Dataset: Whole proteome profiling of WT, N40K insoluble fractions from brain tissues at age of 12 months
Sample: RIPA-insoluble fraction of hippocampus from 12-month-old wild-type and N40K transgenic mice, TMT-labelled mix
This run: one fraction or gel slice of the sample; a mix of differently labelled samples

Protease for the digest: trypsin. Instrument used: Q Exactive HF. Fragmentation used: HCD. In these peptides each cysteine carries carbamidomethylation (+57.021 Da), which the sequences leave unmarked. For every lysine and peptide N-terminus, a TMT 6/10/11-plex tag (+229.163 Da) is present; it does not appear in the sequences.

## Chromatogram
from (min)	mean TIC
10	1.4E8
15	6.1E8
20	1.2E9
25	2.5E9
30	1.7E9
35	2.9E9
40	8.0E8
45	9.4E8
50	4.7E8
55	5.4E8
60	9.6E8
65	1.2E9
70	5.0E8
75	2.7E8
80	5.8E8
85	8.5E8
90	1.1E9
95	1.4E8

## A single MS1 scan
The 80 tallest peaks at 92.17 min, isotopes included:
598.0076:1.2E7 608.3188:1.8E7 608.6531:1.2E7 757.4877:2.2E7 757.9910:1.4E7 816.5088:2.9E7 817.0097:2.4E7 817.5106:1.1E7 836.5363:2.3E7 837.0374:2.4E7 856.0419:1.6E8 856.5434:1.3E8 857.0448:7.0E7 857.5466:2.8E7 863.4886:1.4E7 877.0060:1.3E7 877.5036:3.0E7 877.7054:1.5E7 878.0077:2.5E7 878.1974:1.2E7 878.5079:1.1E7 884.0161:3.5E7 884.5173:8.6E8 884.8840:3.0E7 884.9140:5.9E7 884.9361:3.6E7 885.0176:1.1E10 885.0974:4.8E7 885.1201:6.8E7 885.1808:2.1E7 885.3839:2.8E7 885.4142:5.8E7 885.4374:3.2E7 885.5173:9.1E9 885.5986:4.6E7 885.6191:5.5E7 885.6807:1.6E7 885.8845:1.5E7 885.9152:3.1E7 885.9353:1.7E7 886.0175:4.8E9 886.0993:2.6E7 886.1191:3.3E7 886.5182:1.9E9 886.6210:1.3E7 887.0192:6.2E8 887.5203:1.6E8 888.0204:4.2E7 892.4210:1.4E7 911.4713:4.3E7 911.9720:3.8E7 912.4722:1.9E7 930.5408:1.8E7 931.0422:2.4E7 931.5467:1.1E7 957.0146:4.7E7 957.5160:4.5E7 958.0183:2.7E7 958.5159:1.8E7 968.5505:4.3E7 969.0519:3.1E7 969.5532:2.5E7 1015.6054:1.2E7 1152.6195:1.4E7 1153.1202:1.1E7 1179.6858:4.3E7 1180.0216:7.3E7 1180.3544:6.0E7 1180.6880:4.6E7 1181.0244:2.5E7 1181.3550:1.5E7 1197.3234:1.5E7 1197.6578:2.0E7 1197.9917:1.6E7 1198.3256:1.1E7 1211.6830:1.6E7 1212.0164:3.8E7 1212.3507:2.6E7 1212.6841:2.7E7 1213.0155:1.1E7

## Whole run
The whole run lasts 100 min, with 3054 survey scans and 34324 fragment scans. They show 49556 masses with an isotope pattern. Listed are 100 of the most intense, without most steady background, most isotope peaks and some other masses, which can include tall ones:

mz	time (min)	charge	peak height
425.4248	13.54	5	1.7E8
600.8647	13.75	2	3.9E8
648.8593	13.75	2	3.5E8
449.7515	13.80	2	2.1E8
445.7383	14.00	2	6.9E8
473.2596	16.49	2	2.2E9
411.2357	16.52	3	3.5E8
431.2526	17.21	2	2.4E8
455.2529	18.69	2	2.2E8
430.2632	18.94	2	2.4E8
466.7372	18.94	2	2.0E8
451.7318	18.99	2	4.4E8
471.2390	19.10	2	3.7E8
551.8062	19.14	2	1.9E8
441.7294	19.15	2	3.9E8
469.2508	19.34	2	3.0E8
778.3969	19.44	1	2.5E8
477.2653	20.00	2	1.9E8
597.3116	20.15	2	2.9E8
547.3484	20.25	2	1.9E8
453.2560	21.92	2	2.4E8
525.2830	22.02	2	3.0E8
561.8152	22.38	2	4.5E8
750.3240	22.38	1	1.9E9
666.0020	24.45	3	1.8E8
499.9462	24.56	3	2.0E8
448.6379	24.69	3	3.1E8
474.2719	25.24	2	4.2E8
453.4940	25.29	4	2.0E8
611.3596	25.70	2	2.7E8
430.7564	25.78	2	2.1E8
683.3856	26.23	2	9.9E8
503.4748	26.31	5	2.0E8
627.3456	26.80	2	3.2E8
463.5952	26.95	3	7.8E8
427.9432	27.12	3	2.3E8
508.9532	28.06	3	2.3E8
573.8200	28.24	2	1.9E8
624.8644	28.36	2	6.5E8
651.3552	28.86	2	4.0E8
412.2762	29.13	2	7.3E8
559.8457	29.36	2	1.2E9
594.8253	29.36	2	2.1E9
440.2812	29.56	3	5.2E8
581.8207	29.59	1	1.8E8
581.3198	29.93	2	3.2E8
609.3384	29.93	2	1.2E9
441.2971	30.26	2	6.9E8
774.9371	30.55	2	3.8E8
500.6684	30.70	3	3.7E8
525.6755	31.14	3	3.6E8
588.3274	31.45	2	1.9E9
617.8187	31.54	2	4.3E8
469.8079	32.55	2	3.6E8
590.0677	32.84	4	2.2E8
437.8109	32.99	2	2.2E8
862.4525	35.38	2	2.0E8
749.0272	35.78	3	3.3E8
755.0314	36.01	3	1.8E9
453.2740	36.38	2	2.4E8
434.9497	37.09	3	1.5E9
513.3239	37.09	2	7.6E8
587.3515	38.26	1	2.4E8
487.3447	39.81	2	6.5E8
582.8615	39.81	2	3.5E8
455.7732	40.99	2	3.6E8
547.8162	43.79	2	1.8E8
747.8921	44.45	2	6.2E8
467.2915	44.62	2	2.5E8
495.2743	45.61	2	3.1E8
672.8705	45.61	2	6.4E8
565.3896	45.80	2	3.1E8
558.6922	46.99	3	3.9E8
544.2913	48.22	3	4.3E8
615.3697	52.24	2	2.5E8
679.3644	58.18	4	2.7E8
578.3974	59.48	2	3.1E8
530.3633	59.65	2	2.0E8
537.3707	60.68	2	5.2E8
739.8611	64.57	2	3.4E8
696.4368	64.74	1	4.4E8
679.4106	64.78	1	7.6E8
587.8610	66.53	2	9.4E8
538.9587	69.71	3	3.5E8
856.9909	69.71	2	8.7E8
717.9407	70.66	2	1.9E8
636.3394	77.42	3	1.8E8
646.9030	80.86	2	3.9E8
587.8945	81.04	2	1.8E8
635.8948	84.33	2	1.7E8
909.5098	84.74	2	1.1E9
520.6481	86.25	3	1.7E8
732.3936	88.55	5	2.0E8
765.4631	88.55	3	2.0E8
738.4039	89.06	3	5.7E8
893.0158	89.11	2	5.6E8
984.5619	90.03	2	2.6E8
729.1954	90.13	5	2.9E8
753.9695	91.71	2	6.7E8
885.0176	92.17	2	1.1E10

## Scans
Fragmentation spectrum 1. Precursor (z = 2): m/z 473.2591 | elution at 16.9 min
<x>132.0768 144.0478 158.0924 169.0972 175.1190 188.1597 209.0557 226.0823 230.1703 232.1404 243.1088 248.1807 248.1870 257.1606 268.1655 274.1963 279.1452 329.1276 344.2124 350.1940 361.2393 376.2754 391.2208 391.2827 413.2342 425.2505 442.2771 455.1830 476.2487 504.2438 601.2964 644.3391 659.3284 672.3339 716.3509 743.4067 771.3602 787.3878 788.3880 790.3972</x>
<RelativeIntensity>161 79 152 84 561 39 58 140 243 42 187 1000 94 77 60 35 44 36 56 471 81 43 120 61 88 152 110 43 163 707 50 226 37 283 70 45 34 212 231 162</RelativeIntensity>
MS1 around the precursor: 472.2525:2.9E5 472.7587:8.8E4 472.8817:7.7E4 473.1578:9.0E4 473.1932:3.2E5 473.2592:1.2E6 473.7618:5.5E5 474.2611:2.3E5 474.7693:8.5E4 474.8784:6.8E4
Hits:
- GGCPAVR [0.99]
Source protein: Ras/Rap GTPase-activating protein SynGAP (Syngap1, F6SEU4)
Annotation: 158.0924 is y1-NH3; 175.1190 is y1; 230.1703 is cleaved tag; 257.1606 is y2-NH3; 268.1655 is PAV internal; 329.1276 is CPA internal; 344.2124 is b2; 425.2505 is y4-NH3; 442.2771 is y4; 476.2487 is a3; 504.2438 is b3; 601.2964 is b4; 644.3391 is a5; 659.3284 is y6; 672.3339 is b5

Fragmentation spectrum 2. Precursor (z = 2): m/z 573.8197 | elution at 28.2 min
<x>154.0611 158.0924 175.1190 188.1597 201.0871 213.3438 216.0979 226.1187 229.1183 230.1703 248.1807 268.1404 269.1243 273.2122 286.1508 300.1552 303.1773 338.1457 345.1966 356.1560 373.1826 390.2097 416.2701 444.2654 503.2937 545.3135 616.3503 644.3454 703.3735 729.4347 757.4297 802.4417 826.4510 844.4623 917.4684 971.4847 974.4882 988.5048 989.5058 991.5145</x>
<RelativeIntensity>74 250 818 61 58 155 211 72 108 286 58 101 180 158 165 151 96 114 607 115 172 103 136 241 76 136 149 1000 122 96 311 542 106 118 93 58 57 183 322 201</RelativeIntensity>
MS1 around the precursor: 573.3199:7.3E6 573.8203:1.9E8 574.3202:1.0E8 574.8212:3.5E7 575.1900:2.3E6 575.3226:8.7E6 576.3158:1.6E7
Hits:
- DVEALSQR [0.99]
Source protein: Myosin-10 (Myh10, Q61879)
Annotation: 158.0924 is y1-NH3; 175.1190 is y1; 201.0871 is EA internal; 216.0979 is SQ internal; 229.1183 is VE internal; 230.1703 is cleaved tag; 286.1508 is y2-NH3; 300.1552 is VEA internal; 303.1773 is y2; 345.1966 is b1; 373.1826 is y3-NH3; 390.2097 is y3; 416.2701 is a2; 444.2654 is b2; 503.2937 is y4; 545.3135 is a3; 616.3503 is a4; 644.3454 is b4; 703.3735 is y6; 729.4347 is a5; 757.4297 is b5; 802.4417 is y7; 826.4510 is b6-H2O; 844.4623 is b6

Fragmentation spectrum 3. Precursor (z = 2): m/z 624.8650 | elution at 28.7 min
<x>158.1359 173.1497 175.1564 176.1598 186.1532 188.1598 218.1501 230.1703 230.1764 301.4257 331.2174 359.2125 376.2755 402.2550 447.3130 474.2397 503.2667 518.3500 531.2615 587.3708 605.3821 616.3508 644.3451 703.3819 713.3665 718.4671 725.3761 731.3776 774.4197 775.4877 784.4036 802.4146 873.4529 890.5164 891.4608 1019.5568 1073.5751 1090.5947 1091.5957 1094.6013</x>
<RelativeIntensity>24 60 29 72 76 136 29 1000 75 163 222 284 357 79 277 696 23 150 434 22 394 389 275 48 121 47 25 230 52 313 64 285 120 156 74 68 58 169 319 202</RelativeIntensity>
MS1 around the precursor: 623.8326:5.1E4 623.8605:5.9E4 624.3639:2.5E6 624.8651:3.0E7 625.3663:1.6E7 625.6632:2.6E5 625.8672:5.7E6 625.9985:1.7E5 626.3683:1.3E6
Hits:
- EDGISAAK [0.99]
Source protein: Guanine nucleotide-binding protein G(o) subunit alpha (Gnao1, P18872)
Annotation: 230.1703 is cleaved tag; 331.2174 is a1; 359.2125 is b1; 376.2755 is y1; 447.3130 is y2; 474.2397 is b2; 503.2667 is a3; 518.3500 is y3; 531.2615 is b3; 587.3708 is y4-H2O; 605.3821 is y4; 616.3508 is p-NH3^2; 644.3451 is b4; 703.3819 is a5; 713.3665 is b5-H2O; 718.4671 is y5; 731.3776 is b5; 774.4197 is a6; 775.4877 is y6; 784.4036 is b6-H2O; 802.4146 is b6; 873.4529 is b7; 890.5164 is y7

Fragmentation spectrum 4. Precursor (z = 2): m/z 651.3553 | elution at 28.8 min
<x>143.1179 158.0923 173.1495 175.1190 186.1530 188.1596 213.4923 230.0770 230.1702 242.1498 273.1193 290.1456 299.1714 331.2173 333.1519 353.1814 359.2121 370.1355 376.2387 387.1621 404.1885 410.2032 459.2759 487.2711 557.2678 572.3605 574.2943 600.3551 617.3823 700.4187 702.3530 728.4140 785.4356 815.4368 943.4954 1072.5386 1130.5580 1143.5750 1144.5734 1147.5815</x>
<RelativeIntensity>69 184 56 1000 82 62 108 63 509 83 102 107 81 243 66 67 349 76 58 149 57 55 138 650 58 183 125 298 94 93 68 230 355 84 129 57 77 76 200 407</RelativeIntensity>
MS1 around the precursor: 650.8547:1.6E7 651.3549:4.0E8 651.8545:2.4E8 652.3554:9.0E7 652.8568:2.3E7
Hits:
- EQLQGLNDR [0.99]
Source protein: Neurofilament medium polypeptide (Nefm, P08553) (or a close relative)
Annotation: 158.0923 is y1-NH3; 175.1190 is y1; 230.0770 is ND internal; 230.1702 is cleaved tag; 242.1498 is QL internal; 273.1193 is y2-NH3; 290.1456 is y2; 299.1714 is LQG internal; 331.2173 is a1; 359.2121 is b1; 387.1621 is y3-NH3; 404.1885 is y3; 459.2759 is a2; 487.2711 is b2; 557.2678 is y5-NH3; 572.3605 is a3; 574.2943 is y5; 600.3551 is b3; 700.4187 is a4; 702.3530 is y6; 728.4140 is b4; 785.4356 is b5; 815.4368 is y7; 943.4954 is y8

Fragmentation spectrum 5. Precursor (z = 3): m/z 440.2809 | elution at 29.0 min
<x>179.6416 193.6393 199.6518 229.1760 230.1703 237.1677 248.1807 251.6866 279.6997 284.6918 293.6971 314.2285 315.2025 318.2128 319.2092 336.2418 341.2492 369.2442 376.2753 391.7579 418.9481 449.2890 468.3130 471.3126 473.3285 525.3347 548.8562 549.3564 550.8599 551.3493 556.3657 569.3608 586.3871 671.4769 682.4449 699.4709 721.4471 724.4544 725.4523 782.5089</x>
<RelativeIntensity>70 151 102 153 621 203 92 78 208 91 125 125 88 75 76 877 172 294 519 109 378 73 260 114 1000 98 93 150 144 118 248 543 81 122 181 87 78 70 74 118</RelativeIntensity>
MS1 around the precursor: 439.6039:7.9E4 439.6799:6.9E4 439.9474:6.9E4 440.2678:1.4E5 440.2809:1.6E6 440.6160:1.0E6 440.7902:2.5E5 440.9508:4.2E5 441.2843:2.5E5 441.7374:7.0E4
Hits:
- RVTIM[Oxidation]PK [0.99]
Source protein: Histone H3.3 (H3-3a, P84244) (or a close relative)
Annotation: 193.6393 is b1^2; 230.1703 is cleaved tag; 237.1677 is y2^2; 284.6918 is b3-H2O^2; 293.6971 is b3^2; 376.2753 is y1; 418.9481 is p-CH4SO^3; 468.3130 is b2-NH3; 473.3285 is y2; 556.3657 is y3-CH4SO; 569.3608 is b3-NH3; 586.3871 is b3; 671.4769 is a4; 682.4449 is b4-NH3; 699.4709 is b4; 782.5089 is b5-CH4SO

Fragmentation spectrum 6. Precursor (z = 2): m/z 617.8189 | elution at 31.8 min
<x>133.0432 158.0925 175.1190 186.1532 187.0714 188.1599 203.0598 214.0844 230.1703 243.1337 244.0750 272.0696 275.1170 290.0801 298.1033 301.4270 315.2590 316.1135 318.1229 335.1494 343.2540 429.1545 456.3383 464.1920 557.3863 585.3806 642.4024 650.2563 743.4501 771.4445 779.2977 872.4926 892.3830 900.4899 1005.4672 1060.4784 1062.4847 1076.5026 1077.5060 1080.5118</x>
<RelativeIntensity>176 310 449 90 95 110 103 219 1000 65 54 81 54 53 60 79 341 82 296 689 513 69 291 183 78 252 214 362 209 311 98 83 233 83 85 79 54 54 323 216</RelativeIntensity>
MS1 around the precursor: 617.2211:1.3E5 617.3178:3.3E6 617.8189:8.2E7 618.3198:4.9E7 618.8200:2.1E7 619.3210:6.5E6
Hits:
- LLEGEECR [0.99]
Source protein: Neurofilament heavy polypeptide (Nefh, P19246) (or a close relative)
Annotation: 133.0432 is imm(C(cam)); 158.0925 is y1-NH3; 175.1190 is y1; 187.0714 is EG internal; 230.1703 is cleaved tag; 243.1337 is LE internal; 272.0696 is EC-H2O internal; 290.0801 is EC internal; 298.1033 is EGE-H2O internal; 315.2590 is a1; 316.1135 is EGE internal; 318.1229 is y2-NH3; 335.1494 is y2; 343.2540 is b1; 456.3383 is b2; 464.1920 is y3; 557.3863 is a3; 585.3806 is b3; 642.4024 is b4; 650.2563 is y5; 743.4501 is a5; 771.4445 is b5; 779.2977 is y6; 872.4926 is a6; 892.3830 is y7; 900.4899 is b6

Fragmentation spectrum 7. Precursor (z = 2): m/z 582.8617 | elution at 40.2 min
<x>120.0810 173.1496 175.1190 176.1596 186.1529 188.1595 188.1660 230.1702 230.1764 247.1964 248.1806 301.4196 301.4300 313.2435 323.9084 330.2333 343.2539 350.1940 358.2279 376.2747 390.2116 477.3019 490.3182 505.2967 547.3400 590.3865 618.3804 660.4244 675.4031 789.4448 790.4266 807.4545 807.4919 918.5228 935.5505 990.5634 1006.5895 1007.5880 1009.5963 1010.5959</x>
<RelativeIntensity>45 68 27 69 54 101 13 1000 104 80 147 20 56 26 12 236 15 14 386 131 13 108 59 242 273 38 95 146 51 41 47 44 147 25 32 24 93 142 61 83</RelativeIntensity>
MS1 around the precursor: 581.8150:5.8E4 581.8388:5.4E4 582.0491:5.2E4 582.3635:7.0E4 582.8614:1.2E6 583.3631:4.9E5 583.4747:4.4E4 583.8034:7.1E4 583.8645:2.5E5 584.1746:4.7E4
Hits:
- LFGAGGGK [0.99]
Source protein: Charged multivesicular body protein 4b (Chmp4b, Q9D8B3)
Annotation: 120.0810 is imm(F); 230.1702 is cleaved tag; 343.2539 is b1; 376.2747 is y1; 490.3182 is b2; 547.3400 is b3; 590.3865 is a4; 618.3804 is b4; 675.4031 is b5; 789.4448 is b7

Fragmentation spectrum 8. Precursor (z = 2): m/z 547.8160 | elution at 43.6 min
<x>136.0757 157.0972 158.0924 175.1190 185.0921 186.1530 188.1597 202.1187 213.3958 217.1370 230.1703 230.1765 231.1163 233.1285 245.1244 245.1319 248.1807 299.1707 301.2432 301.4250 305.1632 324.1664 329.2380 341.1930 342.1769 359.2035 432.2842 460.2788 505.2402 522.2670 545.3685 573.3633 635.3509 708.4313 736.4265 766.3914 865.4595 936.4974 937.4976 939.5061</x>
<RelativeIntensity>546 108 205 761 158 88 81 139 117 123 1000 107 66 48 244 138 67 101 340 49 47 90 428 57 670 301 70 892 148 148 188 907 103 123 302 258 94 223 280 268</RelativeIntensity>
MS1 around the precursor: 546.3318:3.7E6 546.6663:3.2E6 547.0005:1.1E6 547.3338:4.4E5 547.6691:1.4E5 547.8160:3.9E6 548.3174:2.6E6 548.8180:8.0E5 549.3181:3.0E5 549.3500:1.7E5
Hits:
- VMLYPSR [0.99]
Source protein: Large ribosomal subunit protein eL33 (Rpl35a, O55142)
Annotation: 136.0757 is imm(Y); 157.0972 is PS-CO internal; 158.0924 is y1-NH3; 175.1190 is y1; 185.0921 is PS internal; 217.1370 is ML-CO internal; 230.1703 is cleaved tag; 245.1244 is y2-NH3; 245.1319 is ML internal; 301.2432 is a1; 329.2380 is b1; 341.1930 is y3-H2O; 342.1769 is y3-NH3; 359.2035 is y3; 432.2842 is a2; 460.2788 is b2; 505.2402 is y4-NH3; 522.2670 is y4; 545.3685 is a3; 573.3633 is b3; 635.3509 is y5; 708.4313 is a4; 736.4265 is b4; 766.3914 is y6

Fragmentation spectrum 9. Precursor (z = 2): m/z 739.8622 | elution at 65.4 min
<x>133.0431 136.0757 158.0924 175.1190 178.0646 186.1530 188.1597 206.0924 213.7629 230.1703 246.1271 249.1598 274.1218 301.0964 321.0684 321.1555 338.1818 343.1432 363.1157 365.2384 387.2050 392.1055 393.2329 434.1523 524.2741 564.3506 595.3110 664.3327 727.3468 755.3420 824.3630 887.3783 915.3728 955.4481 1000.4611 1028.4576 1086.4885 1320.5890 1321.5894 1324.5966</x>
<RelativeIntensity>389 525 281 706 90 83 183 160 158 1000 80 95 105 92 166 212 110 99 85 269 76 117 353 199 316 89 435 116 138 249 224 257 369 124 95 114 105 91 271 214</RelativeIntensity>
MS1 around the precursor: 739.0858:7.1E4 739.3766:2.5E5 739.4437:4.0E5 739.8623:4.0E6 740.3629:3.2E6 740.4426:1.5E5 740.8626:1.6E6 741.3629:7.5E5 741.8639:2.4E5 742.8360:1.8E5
Hits:
- YMACCLLYR [0.99]
Source protein: Tubulin alpha-1B chain (Tuba1b, P05213) (or a close relative)
Annotation: 133.0431 is imm(C(cam)); 136.0757 is imm(Y); 158.0924 is y1-NH3; 175.1190 is y1; 230.1703 is cleaved tag; 246.1271 is CL-CO internal; 274.1218 is CL internal; 321.0684 is CC internal; 321.1555 is y2-NH3; 338.1818 is y2; 363.1157 is MAC internal; 365.2384 is a1; 387.2050 is CLL internal; 392.1055 is ACC internal; 393.2329 is b1; 434.1523 is CCL internal; 524.2741 is b2; 564.3506 is y4; 595.3110 is b3; 727.3468 is a4; 755.3420 is b4; 887.3783 is a5; 915.3728 is b5; 955.4481 is y7; 1000.4611 is a6; 1028.4576 is b6; 1086.4885 is y8

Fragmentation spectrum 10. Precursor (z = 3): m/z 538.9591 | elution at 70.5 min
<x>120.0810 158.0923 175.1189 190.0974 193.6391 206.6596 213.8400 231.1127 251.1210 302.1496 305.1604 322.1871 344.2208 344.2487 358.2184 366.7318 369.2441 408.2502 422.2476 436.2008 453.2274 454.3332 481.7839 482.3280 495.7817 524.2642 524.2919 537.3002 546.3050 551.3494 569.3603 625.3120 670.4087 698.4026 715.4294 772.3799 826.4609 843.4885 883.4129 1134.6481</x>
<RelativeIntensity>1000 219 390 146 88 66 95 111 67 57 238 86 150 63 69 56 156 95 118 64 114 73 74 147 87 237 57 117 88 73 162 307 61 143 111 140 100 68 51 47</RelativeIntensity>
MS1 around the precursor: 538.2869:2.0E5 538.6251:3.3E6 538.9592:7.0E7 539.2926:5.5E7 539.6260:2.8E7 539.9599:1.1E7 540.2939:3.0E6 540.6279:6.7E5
Hits:
- RISEQFTAMFR [0.99]
Source protein: Tubulin beta-2A chain (Tubb2a, Q7TMM9) (or a close relative)
Annotation: 120.0810 is imm(F); 158.0923 is y1-NH3; 175.1189 is y1; 193.6391 is b1^2; 305.1604 is y2-NH3; 322.1871 is y2; 358.2184 is b4^2; 422.2476 is b5^2; 436.2008 is y3-NH3; 453.2274 is y3; 482.3280 is b2-NH3; 495.7817 is b6^2; 524.2642 is y4; 537.3002 is b7-H2O^2; 546.3050 is b7^2; 569.3603 is b3-NH3; 625.3120 is y5; 698.4026 is b4-NH3; 715.4294 is b4; 772.3799 is y6; 826.4609 is b5-NH3; 843.4885 is b5; 883.4129 is y7-NH3

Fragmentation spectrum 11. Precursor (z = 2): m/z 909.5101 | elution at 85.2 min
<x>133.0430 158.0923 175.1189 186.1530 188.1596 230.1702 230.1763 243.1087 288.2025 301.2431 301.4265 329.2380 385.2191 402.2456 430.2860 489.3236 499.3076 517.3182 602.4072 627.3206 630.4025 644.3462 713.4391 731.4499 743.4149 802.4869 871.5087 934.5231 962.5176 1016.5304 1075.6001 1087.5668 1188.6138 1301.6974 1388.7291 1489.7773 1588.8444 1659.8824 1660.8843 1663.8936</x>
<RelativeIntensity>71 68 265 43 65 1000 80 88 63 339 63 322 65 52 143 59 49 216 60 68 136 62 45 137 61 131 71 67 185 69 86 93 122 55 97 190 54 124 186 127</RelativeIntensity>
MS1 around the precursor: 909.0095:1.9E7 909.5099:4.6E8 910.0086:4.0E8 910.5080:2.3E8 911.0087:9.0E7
Hits:
- VTSLTACLVNQNLR [0.99]
Source protein: Thy-1 membrane glycoprotein (Thy1, P01831)
Annotation: 133.0430 is imm(C(cam)); 158.0923 is y1-NH3; 175.1189 is y1; 230.1702 is cleaved tag; 243.1087 is NQ internal; 288.2025 is y2; 301.2431 is a1; 329.2380 is b1; 385.2191 is y3-NH3; 402.2456 is y3; 430.2860 is b2; 489.3236 is a3; 499.3076 is b3-H2O; 517.3182 is b3; 602.4072 is a4; 627.3206 is y5-NH3; 630.4025 is b4; 644.3462 is y5; 713.4391 is b5-H2O; 731.4499 is b5; 743.4149 is y6; 802.4869 is b6; 934.5231 is a7; 962.5176 is b7; 1016.5304 is y8; 1075.6001 is b8; 1087.5668 is y9; 1188.6138 is y10; 1301.6974 is y11; 1388.7291 is y12; 1489.7773 is y13

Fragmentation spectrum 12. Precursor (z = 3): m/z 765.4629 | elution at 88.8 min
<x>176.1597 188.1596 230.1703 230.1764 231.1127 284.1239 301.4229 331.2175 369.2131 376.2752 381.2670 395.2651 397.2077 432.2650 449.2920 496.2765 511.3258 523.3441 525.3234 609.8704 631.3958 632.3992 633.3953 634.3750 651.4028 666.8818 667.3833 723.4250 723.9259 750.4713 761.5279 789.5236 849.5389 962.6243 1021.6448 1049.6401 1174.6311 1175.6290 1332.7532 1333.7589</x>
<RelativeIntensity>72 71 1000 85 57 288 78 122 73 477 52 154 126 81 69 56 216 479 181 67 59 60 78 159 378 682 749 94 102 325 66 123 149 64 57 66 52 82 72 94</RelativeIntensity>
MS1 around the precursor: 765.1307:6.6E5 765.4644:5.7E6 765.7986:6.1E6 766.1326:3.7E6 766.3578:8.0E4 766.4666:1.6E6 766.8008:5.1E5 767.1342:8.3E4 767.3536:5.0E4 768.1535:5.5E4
Hits:
- TTKPYPADIVVQFK [0.99]
Source protein: Contactin-1 (Cntn1, P12960)
Annotation: 230.1703 is cleaved tag; 284.1239 is PAD internal; 331.2175 is b1; 376.2752 is y1; 395.2651 is b3^2; 397.2077 is PADI internal; 432.2650 is b2; 496.2765 is PADIV internal; 523.3441 is y2; 525.3234 is b5^2; 633.3953 is y3-H2O; 634.3750 is y3-NH3; 651.4028 is y3; 666.8818 is b8^2; 667.3833 is b8^2 iso1; 723.4250 is b9^2; 723.9259 is b9^2 iso1; 750.4713 is y4; 761.5279 is a3; 789.5236 is b3; 849.5389 is y5; 962.6243 is y6; 1021.6448 is a5; 1049.6401 is b5; 1332.7532 is b8; 1333.7589 is b8 iso1

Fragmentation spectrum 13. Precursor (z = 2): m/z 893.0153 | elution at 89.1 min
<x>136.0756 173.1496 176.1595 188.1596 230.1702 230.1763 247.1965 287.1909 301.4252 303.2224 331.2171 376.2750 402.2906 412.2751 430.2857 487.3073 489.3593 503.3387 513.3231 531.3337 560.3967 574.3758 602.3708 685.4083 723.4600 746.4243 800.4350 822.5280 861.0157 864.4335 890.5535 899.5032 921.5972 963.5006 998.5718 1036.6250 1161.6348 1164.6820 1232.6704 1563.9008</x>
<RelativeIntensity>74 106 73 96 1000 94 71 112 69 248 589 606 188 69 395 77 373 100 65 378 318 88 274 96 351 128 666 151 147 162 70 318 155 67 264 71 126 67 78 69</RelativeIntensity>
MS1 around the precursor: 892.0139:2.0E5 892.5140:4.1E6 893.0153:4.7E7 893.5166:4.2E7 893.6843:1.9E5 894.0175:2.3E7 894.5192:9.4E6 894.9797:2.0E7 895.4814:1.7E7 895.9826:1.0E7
Hits:
- TVTAM[Oxidation]DVVYALK [0.99]
Source protein: Histone H4 (H4c1, P62806)
Annotation: 136.0756 is imm(Y); 230.1702 is cleaved tag; 303.2224 is a1; 331.2171 is b1; 376.2750 is y1; 402.2906 is a2; 412.2751 is b2-H2O; 430.2857 is b2; 489.3593 is y2; 503.3387 is a3; 513.3231 is b3-H2O; 531.3337 is b3; 560.3967 is y3; 574.3758 is a4; 602.3708 is b4; 685.4083 is b5-CH4SO; 723.4600 is y4; 800.4350 is b6-CH4SO; 822.5280 is y5; 861.0157 is p-CH4SO^2; 864.4335 is b6; 899.5032 is b7-CH4SO; 921.5972 is y6; 963.5006 is b7; 998.5718 is b8-CH4SO; 1036.6250 is y7; 1161.6348 is b9-CH4SO; 1232.6704 is b10-CH4SO

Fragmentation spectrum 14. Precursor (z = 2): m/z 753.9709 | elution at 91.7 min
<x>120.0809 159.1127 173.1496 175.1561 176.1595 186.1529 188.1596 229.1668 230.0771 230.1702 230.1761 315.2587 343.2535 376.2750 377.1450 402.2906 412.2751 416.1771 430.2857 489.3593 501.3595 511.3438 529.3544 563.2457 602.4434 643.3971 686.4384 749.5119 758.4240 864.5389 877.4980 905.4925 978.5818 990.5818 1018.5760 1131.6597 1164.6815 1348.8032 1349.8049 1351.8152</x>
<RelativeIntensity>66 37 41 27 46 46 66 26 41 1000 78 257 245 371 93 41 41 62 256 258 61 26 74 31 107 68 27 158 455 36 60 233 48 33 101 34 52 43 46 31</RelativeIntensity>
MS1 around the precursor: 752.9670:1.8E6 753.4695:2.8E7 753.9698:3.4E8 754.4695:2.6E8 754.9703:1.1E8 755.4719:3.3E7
Hits:
- ISVNDFIIK [0.99]
Source protein: Dihydrolipoyllysine-residue acetyltransferase component of pyruvate dehydrogenase complex, mitochondrial (Dlat, Q8BMF4)
Annotation: 120.0809 is imm(F); 230.0771 is ND internal; 230.1702 is cleaved tag; 315.2587 is a1; 343.2535 is b1; 376.2750 is y1; 377.1450 is NDF internal; 402.2906 is a2; 412.2751 is b2-H2O; 416.1771 is SVND internal; 430.2857 is b2; 489.3593 is y2; 501.3595 is a3; 511.3438 is b3-H2O; 529.3544 is b3; 602.4434 is y3; 643.3971 is b4; 749.5119 is y4; 758.4240 is b5; 864.5389 is y5; 877.4980 is a6; 905.4925 is b6; 978.5818 is y6; 990.5818 is a7; 1018.5760 is b7; 1131.6597 is b8; 1164.6815 is y8

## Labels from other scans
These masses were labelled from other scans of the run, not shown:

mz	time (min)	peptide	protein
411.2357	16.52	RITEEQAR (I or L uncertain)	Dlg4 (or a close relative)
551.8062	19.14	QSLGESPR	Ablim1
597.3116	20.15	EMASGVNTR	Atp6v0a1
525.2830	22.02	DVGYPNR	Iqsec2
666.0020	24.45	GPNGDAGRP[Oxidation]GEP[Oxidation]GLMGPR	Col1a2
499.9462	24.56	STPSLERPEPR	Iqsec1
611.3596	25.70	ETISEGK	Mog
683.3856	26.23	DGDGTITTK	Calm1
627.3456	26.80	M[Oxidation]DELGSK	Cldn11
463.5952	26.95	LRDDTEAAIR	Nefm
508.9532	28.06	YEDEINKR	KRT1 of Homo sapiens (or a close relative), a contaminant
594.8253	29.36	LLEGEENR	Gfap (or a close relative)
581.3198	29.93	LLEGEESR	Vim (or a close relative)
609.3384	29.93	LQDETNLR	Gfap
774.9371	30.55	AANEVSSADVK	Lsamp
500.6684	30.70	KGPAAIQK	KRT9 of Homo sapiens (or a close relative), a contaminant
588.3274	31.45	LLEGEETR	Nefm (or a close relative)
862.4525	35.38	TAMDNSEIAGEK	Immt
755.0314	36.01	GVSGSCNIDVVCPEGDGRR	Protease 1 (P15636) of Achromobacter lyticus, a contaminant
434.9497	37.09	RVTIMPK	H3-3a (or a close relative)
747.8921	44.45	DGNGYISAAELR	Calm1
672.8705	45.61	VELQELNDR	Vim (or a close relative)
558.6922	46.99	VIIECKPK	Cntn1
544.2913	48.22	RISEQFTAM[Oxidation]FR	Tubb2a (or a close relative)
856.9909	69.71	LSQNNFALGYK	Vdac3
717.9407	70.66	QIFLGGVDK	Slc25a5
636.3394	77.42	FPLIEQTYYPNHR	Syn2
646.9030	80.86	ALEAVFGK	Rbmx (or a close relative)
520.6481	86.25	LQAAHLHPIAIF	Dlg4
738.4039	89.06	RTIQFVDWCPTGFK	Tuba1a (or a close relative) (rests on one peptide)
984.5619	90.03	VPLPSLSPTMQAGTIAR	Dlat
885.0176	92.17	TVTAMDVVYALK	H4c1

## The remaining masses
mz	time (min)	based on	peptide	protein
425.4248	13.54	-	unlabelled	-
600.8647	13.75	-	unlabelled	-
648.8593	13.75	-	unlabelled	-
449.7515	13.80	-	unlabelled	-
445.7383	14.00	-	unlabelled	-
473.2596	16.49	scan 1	GGCPAVR	Syngap1
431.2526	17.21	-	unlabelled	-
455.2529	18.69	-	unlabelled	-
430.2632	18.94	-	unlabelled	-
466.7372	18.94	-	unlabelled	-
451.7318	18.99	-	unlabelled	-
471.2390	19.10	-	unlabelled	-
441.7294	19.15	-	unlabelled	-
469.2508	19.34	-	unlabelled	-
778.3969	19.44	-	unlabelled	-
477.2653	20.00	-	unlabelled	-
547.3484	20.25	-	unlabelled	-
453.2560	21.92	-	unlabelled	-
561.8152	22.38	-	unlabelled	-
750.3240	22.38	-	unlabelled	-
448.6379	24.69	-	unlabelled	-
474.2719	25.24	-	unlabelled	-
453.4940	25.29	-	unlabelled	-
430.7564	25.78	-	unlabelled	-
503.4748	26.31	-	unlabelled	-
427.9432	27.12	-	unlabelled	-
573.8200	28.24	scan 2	DVEALSQR	Myh10
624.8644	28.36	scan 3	EDGISAAK	Gnao1
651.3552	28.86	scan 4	EQLQGLNDR	Nefm (or a close relative)
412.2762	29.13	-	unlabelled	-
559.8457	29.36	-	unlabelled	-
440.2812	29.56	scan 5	RVTIM[Oxidation]PK	H3-3a (or a close relative)
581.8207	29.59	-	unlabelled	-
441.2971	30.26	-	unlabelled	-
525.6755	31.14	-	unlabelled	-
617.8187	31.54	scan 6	LLEGEECR	Nefh (or a close relative)
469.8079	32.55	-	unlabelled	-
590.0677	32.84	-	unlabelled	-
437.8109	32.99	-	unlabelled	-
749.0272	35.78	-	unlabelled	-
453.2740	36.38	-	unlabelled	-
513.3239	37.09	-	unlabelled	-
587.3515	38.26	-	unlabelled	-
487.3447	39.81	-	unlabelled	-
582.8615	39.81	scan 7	LFGAGGGK	Chmp4b
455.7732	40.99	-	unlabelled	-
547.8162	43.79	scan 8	VMLYPSR	Rpl35a
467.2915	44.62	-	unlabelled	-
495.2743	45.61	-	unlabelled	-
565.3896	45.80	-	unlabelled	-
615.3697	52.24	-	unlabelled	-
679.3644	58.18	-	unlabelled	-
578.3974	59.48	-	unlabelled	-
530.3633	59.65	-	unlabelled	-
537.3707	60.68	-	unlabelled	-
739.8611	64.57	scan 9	YMACCLLYR	Tuba1b (or a close relative)
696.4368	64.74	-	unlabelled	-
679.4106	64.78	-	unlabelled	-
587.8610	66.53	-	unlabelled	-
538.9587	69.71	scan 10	RISEQFTAMFR	Tubb2a (or a close relative)
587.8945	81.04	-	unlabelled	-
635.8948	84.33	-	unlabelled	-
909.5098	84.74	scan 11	VTSLTACLVNQNLR	Thy1
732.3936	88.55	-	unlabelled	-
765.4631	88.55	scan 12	TTKPYPADIVVQFK	Cntn1
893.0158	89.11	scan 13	TVTAM[Oxidation]DVVYALK	H4c1
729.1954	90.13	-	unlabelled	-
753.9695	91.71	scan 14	ISVNDFIIK	Dlat

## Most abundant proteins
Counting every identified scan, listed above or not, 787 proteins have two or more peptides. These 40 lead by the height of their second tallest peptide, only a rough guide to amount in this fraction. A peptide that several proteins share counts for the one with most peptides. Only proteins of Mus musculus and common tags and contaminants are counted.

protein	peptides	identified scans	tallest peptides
Glial fibrillary acidic protein (Gfap, P03995)	13	38	2.1E9 1.2E9 1.2E7
Neurofilament medium polypeptide (Nefm, P08553)	7	29	1.9E9 7.8E8 4.0E8
Calmodulin-1 (Calm1, P0DP26)	3	17	9.9E8 6.2E8 1.6E7
Tubulin beta-2A chain (Tubb2a, Q7TMM9) (or a close relative)	10	172	4.3E8 3.5E8 1.3E7
Vimentin (Vim, P20152)	5	24	6.4E8 3.2E8 8.4E6
Dihydrolipoyllysine-residue acetyltransferase component of pyruvate dehydrogenase complex, mitochondrial (Dlat, Q8BMF4)	3	17	6.7E8 2.6E8 3.7E5
Tubulin alpha-1B chain (Tuba1b, P05213) (or a close relative)	10	82	3.4E8 2.1E8 1.4E8
Contactin-1 (Cntn1, P12960)	7	17	3.9E8 2.0E8 8.2E7
Non-selective voltage-gated ion channel VDAC3 (Vdac3, Q60931)	6	29	8.7E8 1.7E8 1.7E6
Disks large homolog 4 (Dlg4, Q62108)	11	24	3.5E8 1.7E8 2.3E7
Keratin, type II cytoskeletal 1 (KRT1, P04264, Homo sapiens), a common contaminant	11	53	2.3E8 1.5E8 1.2E7
Neurofilament heavy polypeptide (Nefh, P19246)	4	12	4.3E8 1.5E8 4.4E7
Limbic system-associated membrane protein (Lsamp, Q8BLK3)	6	24	3.8E8 1.4E8 5.4E7
Disks large-associated protein 4 (Dlgap4, B1AZP2)	3	5	1.4E8 1.2E8 4.5E6
Unconventional myosin-Va (Myo5a, Q99104)	10	67	1.4E8 1.1E8 2.6E7
Contactin-associated protein 1 (Cntnap1, O54991)	9	27	1.2E8 1.1E8 4.9E7
Large ribosomal subunit protein eL24 (Rpl24, Q8BP67)	2	5	1.2E8 1.1E8
V-type proton ATPase catalytic subunit A (Atp6v1a, P50516)	6	40	1.4E8 1.0E8 1.0E8
Actin-binding LIM protein 1 (Ablim1, Q8K4G5)	5	14	1.9E8 8.8E7 6.9E6
Actin, cytoplasmic 1 (Actb, P60710)	22	115	1.2E8 8.5E7 1.9E7
Myosin-10 (Myh10, Q61879)	4	9	1.9E8 8.5E7 4.2E7
Glycerol kinase (Gk, Q64516)	2	5	9.8E7 8.1E7
Spectrin beta chain, non-erythrocytic 1 (Sptbn1, Q62261)	13	26	1.7E8 7.6E7 5.9E7
IQ motif and SEC7 domain-containing protein 2 (Iqsec2, Q5DU25)	13	37	3.0E8 7.2E7 6.8E7
IQ motif and SEC7 domain-containing protein 1 (Iqsec1, Q8R0S2)	4	10	2.0E8 7.1E7 1.1E7
Collagen alpha-1(I) chain (Col1a1, P11087)	10	17	1.0E8 6.6E7 5.8E7
Laminin subunit alpha-2 (Lama2, Q60675)	7	21	7.2E7 6.5E7 5.8E7
EF-hand domain-containing protein D2 (Efhd2, Q9D8Y0)	5	14	1.2E8 6.5E7 2.1E6
Flotillin-1 (Flot1, O08917)	3	11	6.5E7 5.9E7 4.4E6
Visinin-like protein 1 (Vsnl1, P62761)	5	9	7.4E7 5.7E7 4.0E7
Sodium/potassium-transporting ATPase subunit alpha-3 (Atp1a3, Q6PIC6)	7	18	1.6E8 5.4E7 2.8E7
RNA-binding motif protein, X chromosome (Rbmx, Q9WV02)	5	14	3.9E8 5.4E7 2.4E7
Drebrin (Dbn1, Q9QXS6)	3	8	1.6E8 5.4E7 7.0E5
MICOS complex subunit Mic60 (Immt, Q8CAQ8)	3	44	2.0E8 5.3E7 2.5E7
Collagen alpha-1(IV) chain (Col4a1, P02463)	3	12	3.6E8 5.3E7 2.4E7
Glutamine synthetase (Glul, P15105)	5	7	6.4E7 5.1E7 5.6E6
Spectrin alpha chain, non-erythrocytic 1 (Sptan1, P16546)	18	43	1.4E8 5.0E7 4.6E7
Opioid binding protein/cell adhesion molecule-like (Opcml, G5E8G3)	5	9	1.4E8 5.0E7 2.9E6
Triosephosphate isomerase (Tpi1, P17751)	3	10	1.4E8 4.9E7 1.0E6
Hexokinase-1 (Hk1, P17710)	12	40	7.5E7 4.4E7 2.4E7